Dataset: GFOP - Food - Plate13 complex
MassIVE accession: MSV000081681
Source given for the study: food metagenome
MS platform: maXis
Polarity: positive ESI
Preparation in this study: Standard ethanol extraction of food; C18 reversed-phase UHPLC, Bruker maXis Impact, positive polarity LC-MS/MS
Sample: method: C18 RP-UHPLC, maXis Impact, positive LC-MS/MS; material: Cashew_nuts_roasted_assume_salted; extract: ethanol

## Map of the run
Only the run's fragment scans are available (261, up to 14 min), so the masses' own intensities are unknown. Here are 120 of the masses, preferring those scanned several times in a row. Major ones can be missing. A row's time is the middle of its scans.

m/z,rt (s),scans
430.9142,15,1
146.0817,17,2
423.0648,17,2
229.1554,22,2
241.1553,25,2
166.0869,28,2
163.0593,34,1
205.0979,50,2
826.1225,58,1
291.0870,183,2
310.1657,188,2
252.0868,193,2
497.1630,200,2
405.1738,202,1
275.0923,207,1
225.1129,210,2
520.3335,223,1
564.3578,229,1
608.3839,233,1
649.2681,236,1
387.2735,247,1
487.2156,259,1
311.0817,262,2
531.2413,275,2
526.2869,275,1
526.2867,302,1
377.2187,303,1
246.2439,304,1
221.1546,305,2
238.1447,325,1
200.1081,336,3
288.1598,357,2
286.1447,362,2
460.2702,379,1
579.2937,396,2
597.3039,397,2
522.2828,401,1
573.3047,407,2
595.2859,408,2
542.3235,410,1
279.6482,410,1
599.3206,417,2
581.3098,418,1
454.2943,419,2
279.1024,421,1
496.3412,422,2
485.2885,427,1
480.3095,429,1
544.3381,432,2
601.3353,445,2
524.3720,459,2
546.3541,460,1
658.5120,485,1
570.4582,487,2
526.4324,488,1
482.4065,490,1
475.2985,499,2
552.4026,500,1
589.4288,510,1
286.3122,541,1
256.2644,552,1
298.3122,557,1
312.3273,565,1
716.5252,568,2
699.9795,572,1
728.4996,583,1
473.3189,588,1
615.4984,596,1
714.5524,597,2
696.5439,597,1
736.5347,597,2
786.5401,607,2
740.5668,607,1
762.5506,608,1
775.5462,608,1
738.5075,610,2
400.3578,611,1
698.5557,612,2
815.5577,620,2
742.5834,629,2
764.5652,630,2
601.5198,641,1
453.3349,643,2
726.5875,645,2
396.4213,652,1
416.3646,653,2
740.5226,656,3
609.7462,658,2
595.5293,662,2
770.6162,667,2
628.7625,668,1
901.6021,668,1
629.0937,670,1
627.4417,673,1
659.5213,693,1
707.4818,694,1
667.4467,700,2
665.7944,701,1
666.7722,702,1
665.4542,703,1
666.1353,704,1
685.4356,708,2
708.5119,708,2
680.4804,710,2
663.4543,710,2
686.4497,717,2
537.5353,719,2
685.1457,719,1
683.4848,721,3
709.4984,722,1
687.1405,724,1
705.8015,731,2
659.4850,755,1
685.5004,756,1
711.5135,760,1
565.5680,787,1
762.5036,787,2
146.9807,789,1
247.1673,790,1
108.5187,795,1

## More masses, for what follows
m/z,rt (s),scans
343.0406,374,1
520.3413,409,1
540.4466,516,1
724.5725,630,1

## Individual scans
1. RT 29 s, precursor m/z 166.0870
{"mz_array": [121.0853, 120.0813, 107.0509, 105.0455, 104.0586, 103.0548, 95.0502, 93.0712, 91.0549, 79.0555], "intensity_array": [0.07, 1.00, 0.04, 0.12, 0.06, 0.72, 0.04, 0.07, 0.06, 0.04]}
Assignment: Phenylalanine, C9H11NO2, [M+H]+, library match (level 2). SMILES c1ccccc1CC(N)C(=O)O.
Fragment ions:
120.0813 C8H10N+ phenylalanine immonium
103.0548 C8H7+
95.0502 C6H7O+
93.0712 C7H9+ from *Cc1ccccc1
91.0549 C7H7+ benzyl/tropylium
79.0555 C6H7+ from *c1ccccc1

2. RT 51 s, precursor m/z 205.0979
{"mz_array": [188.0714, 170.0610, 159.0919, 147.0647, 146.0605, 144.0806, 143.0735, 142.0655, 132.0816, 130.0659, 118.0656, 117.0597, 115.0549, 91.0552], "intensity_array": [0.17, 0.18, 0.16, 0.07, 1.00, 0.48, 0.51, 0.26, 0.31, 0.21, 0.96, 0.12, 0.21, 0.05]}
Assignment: [M+H]+ of Tryptophan (C11H12N2O2); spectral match. NC(Cc1c[nH]c2ccccc12)C(=O)O.
Fragment ions:
188.0714 C11H10NO2+
170.0610 C11H8NO+
159.0919 C10H11N2+ tryptophan immonium
146.0605 C9H8NO+
144.0806 C10H10N+
143.0735 C10H9N+•
142.0655 C10H8N+
132.0816 C9H10N+ from *Cc1c[nH]c2ccccc12
130.0659 C9H8N+ indolylmethyl (quinolinium)
118.0656 C8H8N+ from *c1c[nH]c2ccccc12
115.0549 C9H7+
91.0552 C7H7+

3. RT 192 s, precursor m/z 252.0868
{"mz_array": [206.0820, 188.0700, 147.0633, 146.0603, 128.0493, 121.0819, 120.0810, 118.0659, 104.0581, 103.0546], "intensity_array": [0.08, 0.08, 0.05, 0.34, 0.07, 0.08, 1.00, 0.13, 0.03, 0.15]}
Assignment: [M+H]+ of C12H13NO5; best candidate, uncertain: n-carboxyacetyl-d-phenylalanine, O=C(O)CC(=O)NC(Cc1ccccc1)C(=O)O. (p = 0.52).
Possible structures for C12H13NO5 [M+H]+ (probability):
0.52 n-carboxyacetyl-d-phenylalanine, O=C(O)CC(=O)NC(Cc1ccccc1)C(=O)O
0.48 not listed
Fragment ions:
206.0820 C11H12NO3+
146.0603 C9H8NO+
128.0493 C9H6N+
120.0810 C8H10N+
118.0659 C8H8N+
103.0546 C8H7+

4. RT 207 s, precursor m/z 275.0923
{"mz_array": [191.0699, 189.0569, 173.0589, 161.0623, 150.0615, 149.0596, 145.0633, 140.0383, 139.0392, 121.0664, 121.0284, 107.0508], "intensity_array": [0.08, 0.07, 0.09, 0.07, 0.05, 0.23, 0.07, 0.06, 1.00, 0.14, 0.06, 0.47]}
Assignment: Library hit: Afzelechin; C15H14O5; [M+H]+; Oc1ccc(C2Oc3cc(O)cc(O)c3CC2O)cc1.
Fragment ions:
149.0596 C9H9O2+
139.0392 C7H7O3+
121.0664 C8H9O+

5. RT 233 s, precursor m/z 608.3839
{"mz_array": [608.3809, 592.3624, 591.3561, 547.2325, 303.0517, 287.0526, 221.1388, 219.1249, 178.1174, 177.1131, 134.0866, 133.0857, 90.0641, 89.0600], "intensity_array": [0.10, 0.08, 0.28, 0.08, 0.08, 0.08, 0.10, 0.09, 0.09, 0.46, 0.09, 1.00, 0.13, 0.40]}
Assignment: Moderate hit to HO-PEG13-OH, OCCOCCOCCOCCOCCOCCOCCOCCOCCOCCOCCOCCOCCO; C26H54O14 as [M+NH4]+. The formula is firmer than the structure.
Fragment ions:
221.1388 C10H21O5+
219.1249 C10H19O5+
177.1131 C8H17O4+
133.0857 C6H13O3+
89.0600 C4H9O2+

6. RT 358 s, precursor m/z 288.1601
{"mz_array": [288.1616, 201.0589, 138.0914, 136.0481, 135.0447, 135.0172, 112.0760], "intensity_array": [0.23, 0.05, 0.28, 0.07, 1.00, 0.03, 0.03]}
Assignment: Putatively Piperanine (C17H21NO3, [M+H]+): O=C(C=CCCc1ccc2c(c1)OCO2)N1CCCCC1.
Fragment ions:
288.1616 C17H22NO3+ precursor
138.0914 C8H12NO+ from *C=CC(=O)N1CCCCC1
135.0447 C8H7O2+ methylenedioxybenzyl or methoxybenzoyl

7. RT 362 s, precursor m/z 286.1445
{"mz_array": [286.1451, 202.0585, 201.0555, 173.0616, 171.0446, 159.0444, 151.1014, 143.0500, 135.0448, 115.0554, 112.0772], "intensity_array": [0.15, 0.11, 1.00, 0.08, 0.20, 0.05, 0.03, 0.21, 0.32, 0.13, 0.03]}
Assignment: [M+H]+, C17H19NO3, C(=CC=CC(=O)N1CCCCC1)c1ccc2c(c1)OCO2, Piperine [level 2].
Fragment ions:
286.1451 C17H20NO3+ precursor
201.0555 C12H9O3+ from *C(=O)C=CC=Cc1ccc2c(c1)OCO2
173.0616 C11H9O2+ from *C=CC=Cc1ccc2c(c1)OCO2
171.0446 C11H7O2+
159.0444 C10H7O2+
143.0500 C10H7O+
135.0448 C8H7O2+
115.0554 C9H7+
112.0772 C6H10NO+ from *C(=O)N1CCCCC1

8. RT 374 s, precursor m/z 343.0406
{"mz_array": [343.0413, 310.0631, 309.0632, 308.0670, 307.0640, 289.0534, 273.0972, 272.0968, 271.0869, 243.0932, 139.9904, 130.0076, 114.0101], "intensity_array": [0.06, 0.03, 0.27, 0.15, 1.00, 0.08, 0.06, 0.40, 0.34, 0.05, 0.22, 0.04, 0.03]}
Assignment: [M+H]+ of Boscalid (C18H12Cl2N2O); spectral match. O=C(Nc1ccccc1-c1ccc(Cl)cc1)c1cccnc1Cl.
Fragment ions:
343.0413 C18H13Cl2N2O+ precursor
307.0640 C18H12ClN2O+
289.0534 C18H10ClN2+
139.9904 C6H3ClNO+ from *C(=O)c1cccnc1Cl

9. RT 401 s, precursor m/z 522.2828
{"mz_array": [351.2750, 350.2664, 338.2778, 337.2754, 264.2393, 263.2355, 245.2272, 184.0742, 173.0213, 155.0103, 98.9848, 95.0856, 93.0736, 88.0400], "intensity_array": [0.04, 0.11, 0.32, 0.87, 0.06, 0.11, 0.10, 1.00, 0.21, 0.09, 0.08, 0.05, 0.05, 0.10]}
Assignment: A weak lead: LPS 18:2, C24H44NO9P, [M+H]+. (p = 0.69).
Fragment ions:
351.2750 C18H39O6+
337.2754 C21H37O3+
245.2272 C18H29+
184.0742 C5H15NO4P+
173.0213 C3H10O6P+
155.0103 C3H8O5P+
98.9848 H4O4P+
95.0856 C7H11+
88.0400 C3H6NO2+

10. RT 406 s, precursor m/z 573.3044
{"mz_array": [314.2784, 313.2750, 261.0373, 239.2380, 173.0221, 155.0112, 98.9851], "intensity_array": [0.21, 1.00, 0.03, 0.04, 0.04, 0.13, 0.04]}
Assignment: Probably LPI 16:0, C25H49O12P, as [M+H]+. (p = 0.90).
Fragment ions:
313.2750 C19H37O3+
155.0112 C3H8O5P+

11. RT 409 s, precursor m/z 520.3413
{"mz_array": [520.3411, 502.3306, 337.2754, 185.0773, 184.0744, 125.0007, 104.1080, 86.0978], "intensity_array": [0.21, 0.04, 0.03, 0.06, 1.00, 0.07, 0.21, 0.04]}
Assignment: Level 3: LPC 18:2 | C26H50NO7P | [M+H]+. The chain is known only by its carbons and double bonds.
Fragment ions:
520.3411 C26H51NO7P+ precursor
502.3306 C26H49NO6P+
184.0744 C5H15NO4P+
125.0007 C2H6O4P+
104.1080 C5H14NO+

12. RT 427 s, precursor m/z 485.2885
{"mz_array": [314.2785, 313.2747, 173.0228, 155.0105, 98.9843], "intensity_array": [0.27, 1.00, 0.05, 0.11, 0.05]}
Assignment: C22H45O9P, seen as [M+H]+: LPG 16:0.
Fragment ions:
313.2747 C19H37O3+
173.0228 C3H10O6P+
155.0105 C3H8O5P+

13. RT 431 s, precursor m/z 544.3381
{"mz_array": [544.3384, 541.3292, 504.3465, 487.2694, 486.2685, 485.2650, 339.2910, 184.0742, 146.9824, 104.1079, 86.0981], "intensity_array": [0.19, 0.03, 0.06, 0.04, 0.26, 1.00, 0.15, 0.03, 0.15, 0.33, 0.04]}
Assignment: [M+Na]+ of C26H52NO7P. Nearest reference: LPC 18:1; the fit is partial.
Fragment ions:
485.2650 C23H43NaO7P+
339.2910 C21H39O3+
146.9824 C2H5NaO4P+
104.1079 C5H14NO+

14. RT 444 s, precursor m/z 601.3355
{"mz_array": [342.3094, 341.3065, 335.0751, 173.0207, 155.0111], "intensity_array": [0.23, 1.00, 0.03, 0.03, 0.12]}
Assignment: Probably LPI 18:0, C27H53O12P, as [M+H]+. (p = 0.78).
Fragment ions:
341.3065 C21H41O3+
155.0111 C3H8O5P+

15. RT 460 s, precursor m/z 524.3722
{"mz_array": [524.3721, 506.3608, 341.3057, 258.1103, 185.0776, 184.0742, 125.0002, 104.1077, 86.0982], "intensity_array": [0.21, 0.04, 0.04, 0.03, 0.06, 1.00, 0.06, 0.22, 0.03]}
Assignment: [M+H]+ of LPC 18:0, C26H54NO7P (rule-based lipid annotation). Branching and the place of the chain on the backbone are not determined.
Fragment ions:
524.3721 C26H55NO7P+ precursor
506.3608 C26H53NO6P+
184.0742 C5H15NO4P+
125.0002 C2H6O4P+
104.1077 C5H14NO+

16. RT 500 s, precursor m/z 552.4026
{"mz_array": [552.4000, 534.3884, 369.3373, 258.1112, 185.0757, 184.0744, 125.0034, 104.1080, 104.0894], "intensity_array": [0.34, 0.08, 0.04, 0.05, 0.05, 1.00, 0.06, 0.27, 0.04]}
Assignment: Lipid: LPC 20:0 (C28H58NO7P, [M+H]+).
Fragment ions:
552.4000 C28H59NO7P+ precursor
369.3373 C23H45O3+
258.1112 C8H21NO6P+
184.0744 C5H15NO4P+
104.1080 C5H14NO+

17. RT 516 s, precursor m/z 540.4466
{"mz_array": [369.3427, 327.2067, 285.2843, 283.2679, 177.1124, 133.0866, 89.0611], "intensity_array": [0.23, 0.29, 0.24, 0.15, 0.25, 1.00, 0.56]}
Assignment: Tentatively CCCCCCCCCCCCCCOCCOCCOCCOCCOCCOCCOCCO or a related isomer (C28H58O8, [M+NH4]+). (p = 0.58) Class: Organooxygen compounds.

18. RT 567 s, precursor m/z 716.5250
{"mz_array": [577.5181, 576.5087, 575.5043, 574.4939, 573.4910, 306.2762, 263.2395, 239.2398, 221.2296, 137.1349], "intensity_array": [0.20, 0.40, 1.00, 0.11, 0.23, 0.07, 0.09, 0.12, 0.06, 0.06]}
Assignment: PE 34:2, C39H74NO8P, [M+H]+; phosphatidylethanolamine by its class-specific fragments.
Fragment ions:
577.5181 C37H69O4+
575.5043 C37H67O4+
573.4910 C37H65O4+
263.2395 C18H31O+

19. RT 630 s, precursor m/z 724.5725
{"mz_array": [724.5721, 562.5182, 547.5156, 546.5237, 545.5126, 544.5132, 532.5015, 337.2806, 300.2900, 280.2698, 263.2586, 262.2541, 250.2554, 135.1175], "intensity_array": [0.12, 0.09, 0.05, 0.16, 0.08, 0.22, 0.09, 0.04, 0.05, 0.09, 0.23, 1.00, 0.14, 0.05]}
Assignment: A weak lead: HexCer 36:3;O2, C42H77NO8, [M+H]+. (p = 0.62).
Fragment ions:
724.5721 C42H78NO8+ precursor
546.5237 C36H68NO2+
545.5126 C40H65+
544.5132 C36H66NO2+
300.2900 C18H38NO2+
262.2541 C18H32N+
250.2554 C17H32N+
135.1175 C10H15+

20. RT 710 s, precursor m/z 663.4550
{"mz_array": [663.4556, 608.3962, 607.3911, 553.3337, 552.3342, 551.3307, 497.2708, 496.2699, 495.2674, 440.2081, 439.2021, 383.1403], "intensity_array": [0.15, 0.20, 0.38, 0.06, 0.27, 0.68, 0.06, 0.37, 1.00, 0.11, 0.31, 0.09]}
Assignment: [M+H]+, C42H63O4P, CC(C)(C)c1ccc(OP(=O)(Oc2ccc(C(C)(C)C)cc2C(C)(C)C)Oc2ccc(C(C)(C)C)cc2C(C)(C)C)c(C(C)(C)C)c1, Tris(2,4-di-tert-butylphenyl)phosphate [level 2].
Fragment ions:
663.4556 C42H64O4P+ precursor
607.3911 C38H56O4P+
551.3307 C34H48O4P+
495.2674 C30H40O4P+
383.1403 C22H24O4P+

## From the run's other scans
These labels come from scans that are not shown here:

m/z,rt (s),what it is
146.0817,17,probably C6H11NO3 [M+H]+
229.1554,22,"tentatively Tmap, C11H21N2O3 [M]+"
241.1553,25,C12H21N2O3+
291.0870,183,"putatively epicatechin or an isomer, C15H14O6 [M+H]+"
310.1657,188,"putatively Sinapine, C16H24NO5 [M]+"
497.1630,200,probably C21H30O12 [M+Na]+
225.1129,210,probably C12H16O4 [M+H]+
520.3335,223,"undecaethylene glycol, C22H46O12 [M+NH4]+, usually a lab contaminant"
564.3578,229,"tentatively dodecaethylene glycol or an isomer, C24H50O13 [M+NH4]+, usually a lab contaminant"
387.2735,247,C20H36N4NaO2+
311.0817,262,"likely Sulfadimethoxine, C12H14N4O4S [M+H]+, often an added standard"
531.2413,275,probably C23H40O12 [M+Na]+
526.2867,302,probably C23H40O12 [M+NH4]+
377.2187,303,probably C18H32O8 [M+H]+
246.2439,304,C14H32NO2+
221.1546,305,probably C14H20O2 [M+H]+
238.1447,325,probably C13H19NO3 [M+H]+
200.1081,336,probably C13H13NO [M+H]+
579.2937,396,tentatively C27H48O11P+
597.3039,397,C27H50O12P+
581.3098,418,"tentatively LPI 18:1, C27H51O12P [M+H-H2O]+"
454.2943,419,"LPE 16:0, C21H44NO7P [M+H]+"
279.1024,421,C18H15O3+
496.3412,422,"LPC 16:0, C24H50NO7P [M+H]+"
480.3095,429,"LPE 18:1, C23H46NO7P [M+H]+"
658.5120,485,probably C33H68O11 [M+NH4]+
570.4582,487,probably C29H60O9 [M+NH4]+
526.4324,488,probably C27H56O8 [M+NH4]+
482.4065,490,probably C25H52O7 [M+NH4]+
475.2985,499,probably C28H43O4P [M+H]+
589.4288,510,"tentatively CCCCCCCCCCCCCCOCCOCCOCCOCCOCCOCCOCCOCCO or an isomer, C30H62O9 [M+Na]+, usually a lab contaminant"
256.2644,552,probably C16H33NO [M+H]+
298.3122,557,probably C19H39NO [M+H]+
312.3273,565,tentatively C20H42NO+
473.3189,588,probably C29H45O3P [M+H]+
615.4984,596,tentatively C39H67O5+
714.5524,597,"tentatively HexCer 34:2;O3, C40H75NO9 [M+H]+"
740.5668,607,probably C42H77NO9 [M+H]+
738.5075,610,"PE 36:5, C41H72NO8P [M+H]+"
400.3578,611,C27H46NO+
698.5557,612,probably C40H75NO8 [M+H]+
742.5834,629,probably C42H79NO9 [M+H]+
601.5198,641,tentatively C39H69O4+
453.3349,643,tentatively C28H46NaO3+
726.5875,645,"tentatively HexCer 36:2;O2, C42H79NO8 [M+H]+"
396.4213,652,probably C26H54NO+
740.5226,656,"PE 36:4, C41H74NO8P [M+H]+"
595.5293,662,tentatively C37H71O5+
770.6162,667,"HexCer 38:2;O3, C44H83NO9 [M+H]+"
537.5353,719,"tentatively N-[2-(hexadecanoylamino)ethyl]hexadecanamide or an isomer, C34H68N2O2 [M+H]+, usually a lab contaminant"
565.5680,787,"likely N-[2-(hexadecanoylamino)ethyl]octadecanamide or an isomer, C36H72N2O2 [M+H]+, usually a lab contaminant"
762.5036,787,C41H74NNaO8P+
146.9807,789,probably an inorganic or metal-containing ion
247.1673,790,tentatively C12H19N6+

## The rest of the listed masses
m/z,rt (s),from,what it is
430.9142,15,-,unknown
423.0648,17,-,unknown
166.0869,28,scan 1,"putatively Phenylalanine, C9H11NO2 [M+H]+"
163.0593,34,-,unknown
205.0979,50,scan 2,"putatively Tryptophan, C11H12N2O2 [M+H]+"
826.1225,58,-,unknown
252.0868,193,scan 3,"tentatively n-carboxyacetyl-d-phenylalanine, C12H13NO5 [M+H]+"
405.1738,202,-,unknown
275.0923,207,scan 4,"putatively Afzelechin, C15H14O5 [M+H]+"
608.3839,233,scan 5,"tentatively HO-PEG13-OH or an isomer, C26H54O14 [M+NH4]+, usually a lab contaminant"
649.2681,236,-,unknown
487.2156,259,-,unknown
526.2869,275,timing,probably [M+NH4]+ of the molecule that gives 531.2413 (C23H40O12)
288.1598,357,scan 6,"putatively Piperanine, C17H21NO3 [M+H]+"
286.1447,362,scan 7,"putatively Piperine, C17H19NO3 [M+H]+"
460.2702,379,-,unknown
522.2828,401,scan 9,"tentatively LPS 18:2, C24H44NO9P [M+H]+"
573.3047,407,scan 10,"likely LPI 16:0, C25H49O12P [M+H]+"
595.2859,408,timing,probably [M+Na]+ of the molecule that gives 573.3047 (likely LPI 16:0)
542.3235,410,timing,probably [M+Na]+ of the molecule that gives 520.3413 (LPC 18:2)
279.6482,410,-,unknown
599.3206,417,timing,probably [M+H]+ of the molecule that gives 581.3098 (tentatively LPI 18:1)
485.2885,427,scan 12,"putatively LPG 16:0, C22H45O9P [M+H]+"
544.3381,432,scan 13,"tentatively LPC 18:1 or an isomer, C26H52NO7P [M+Na]+"
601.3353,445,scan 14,"likely LPI 18:0, C27H53O12P [M+H]+"
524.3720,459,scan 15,"LPC 18:0, C26H54NO7P [M+H]+"
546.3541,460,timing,probably [M+Na]+ of the molecule that gives 524.3720 (LPC 18:0)
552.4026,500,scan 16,"LPC 20:0, C28H58NO7P [M+H]+"
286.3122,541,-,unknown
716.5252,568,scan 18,"PE 34:2, C39H74NO8P [M+H]+"
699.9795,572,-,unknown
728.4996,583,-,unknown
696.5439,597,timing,probably [M+H-H2O]+ of the molecule that gives 714.5524 (tentatively HexCer 34:2;O3)
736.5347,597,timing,probably [M+Na]+ of the molecule that gives 714.5524 (tentatively HexCer 34:2;O3)
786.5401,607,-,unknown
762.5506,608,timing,probably [M+Na]+ of the molecule that gives 740.5668 (C42H77NO9)
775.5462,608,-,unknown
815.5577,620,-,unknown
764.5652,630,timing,probably [M+Na]+ of the molecule that gives 742.5834 (C42H79NO9)
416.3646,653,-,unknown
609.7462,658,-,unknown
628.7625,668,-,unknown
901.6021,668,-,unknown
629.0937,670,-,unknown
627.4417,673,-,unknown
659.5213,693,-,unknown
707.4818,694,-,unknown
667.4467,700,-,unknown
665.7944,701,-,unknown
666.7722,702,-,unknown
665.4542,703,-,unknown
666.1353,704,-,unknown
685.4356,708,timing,"probably [M+Na]+ of the molecule that gives 663.4543 (putatively Tris(2,4-di-tert-butylphenyl)phosphate), usually a lab contaminant"
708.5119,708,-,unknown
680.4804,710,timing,"probably [M+NH4]+ of the molecule that gives 663.4543 (putatively Tris(2,4-di-tert-butylphenyl)phosphate), usually a lab contaminant"
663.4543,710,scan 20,"putatively Tris(2,4-di-tert-butylphenyl)phosphate, C42H63O4P [M+H]+, usually a lab contaminant"
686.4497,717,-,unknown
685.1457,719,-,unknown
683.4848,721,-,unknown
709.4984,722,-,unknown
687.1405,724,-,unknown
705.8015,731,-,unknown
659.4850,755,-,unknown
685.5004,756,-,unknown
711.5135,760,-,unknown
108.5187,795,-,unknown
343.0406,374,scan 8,"putatively Boscalid, C18H12Cl2N2O [M+H]+"
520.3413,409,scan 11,"LPC 18:2, C26H50NO7P [M+H]+"
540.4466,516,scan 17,"tentatively CCCCCCCCCCCCCCOCCOCCOCCOCCOCCOCCOCCO or an isomer, C28H58O8 [M+NH4]+, usually a lab contaminant"
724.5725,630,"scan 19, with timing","tentatively HexCer 36:3;O2, C42H77NO8 [M+H]+, though it may just be [M+H-H2O]+ of the molecule that gives 742.5834 (C42H79NO9)"

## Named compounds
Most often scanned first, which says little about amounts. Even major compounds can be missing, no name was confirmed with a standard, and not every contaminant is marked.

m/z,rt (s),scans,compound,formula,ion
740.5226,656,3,PE 36:4,C41H74NO8P,[M+H]+
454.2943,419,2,LPE 16:0,C21H44NO7P,[M+H]+
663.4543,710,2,"putatively Tris(2,4-di-tert-butylphenyl)phosphate, usually a lab contaminant",C42H63O4P,[M+H]+
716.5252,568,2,PE 34:2,C39H74NO8P,[M+H]+
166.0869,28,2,putatively Phenylalanine,C9H11NO2,[M+H]+
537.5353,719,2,"tentatively N-[2-(hexadecanoylamino)ethyl]hexadecanamide or an isomer, usually a lab contaminant",C34H68N2O2,[M+H]+
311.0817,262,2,"likely Sulfadimethoxine, often an added standard",C12H14N4O4S,[M+H]+
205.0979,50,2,putatively Tryptophan,C11H12N2O2,[M+H]+
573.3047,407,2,likely LPI 16:0,C25H49O12P,[M+H]+
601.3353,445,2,likely LPI 18:0,C27H53O12P,[M+H]+
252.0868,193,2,tentatively n-carboxyacetyl-d-phenylalanine,C12H13NO5,[M+H]+
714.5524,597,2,tentatively HexCer 34:2;O3,C40H75NO9,[M+H]+
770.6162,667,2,HexCer 38:2;O3,C44H83NO9,[M+H]+
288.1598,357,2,putatively Piperanine,C17H21NO3,[M+H]+
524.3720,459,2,LPC 18:0,C26H54NO7P,[M+H]+
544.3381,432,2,tentatively LPC 18:1 or an isomer,C26H52NO7P,[M+Na]+
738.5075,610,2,PE 36:5,C41H72NO8P,[M+H]+
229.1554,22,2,tentatively Tmap,C11H21N2O3,[M]+
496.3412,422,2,LPC 16:0,C24H50NO7P,[M+H]+
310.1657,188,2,putatively Sinapine,C16H24NO5,[M]+
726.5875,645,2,tentatively HexCer 36:2;O2,C42H79NO8,[M+H]+
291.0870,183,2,putatively epicatechin or an isomer,C15H14O6,[M+H]+
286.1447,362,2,putatively Piperine,C17H19NO3,[M+H]+
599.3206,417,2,tentatively LPI 18:1,C27H51O12P,probably [M+H]+
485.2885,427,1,putatively LPG 16:0,C22H45O9P,[M+H]+
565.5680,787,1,"likely N-[2-(hexadecanoylamino)ethyl]octadecanamide or an isomer, usually a lab contaminant",C36H72N2O2,[M+H]+
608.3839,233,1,"tentatively HO-PEG13-OH or an isomer, usually a lab contaminant",C26H54O14,[M+NH4]+
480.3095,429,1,LPE 18:1,C23H46NO7P,[M+H]+
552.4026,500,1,LPC 20:0,C28H58NO7P,[M+H]+
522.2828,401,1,tentatively LPS 18:2,C24H44NO9P,[M+H]+
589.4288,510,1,"tentatively CCCCCCCCCCCCCCOCCOCCOCCOCCOCCOCCOCCOCCO or an isomer, usually a lab contaminant",C30H62O9,[M+Na]+
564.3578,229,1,"tentatively dodecaethylene glycol or an isomer, usually a lab contaminant",C24H50O13,[M+NH4]+
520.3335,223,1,"undecaethylene glycol, usually a lab contaminant",C22H46O12,[M+NH4]+
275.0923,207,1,putatively Afzelechin,C15H14O5,[M+H]+
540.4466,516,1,"tentatively CCCCCCCCCCCCCCOCCOCCOCCOCCOCCOCCOCCO or an isomer, usually a lab contaminant",C28H58O8,[M+NH4]+
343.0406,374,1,putatively Boscalid,C18H12Cl2N2O,[M+H]+
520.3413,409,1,LPC 18:2,C26H50NO7P,[M+H]+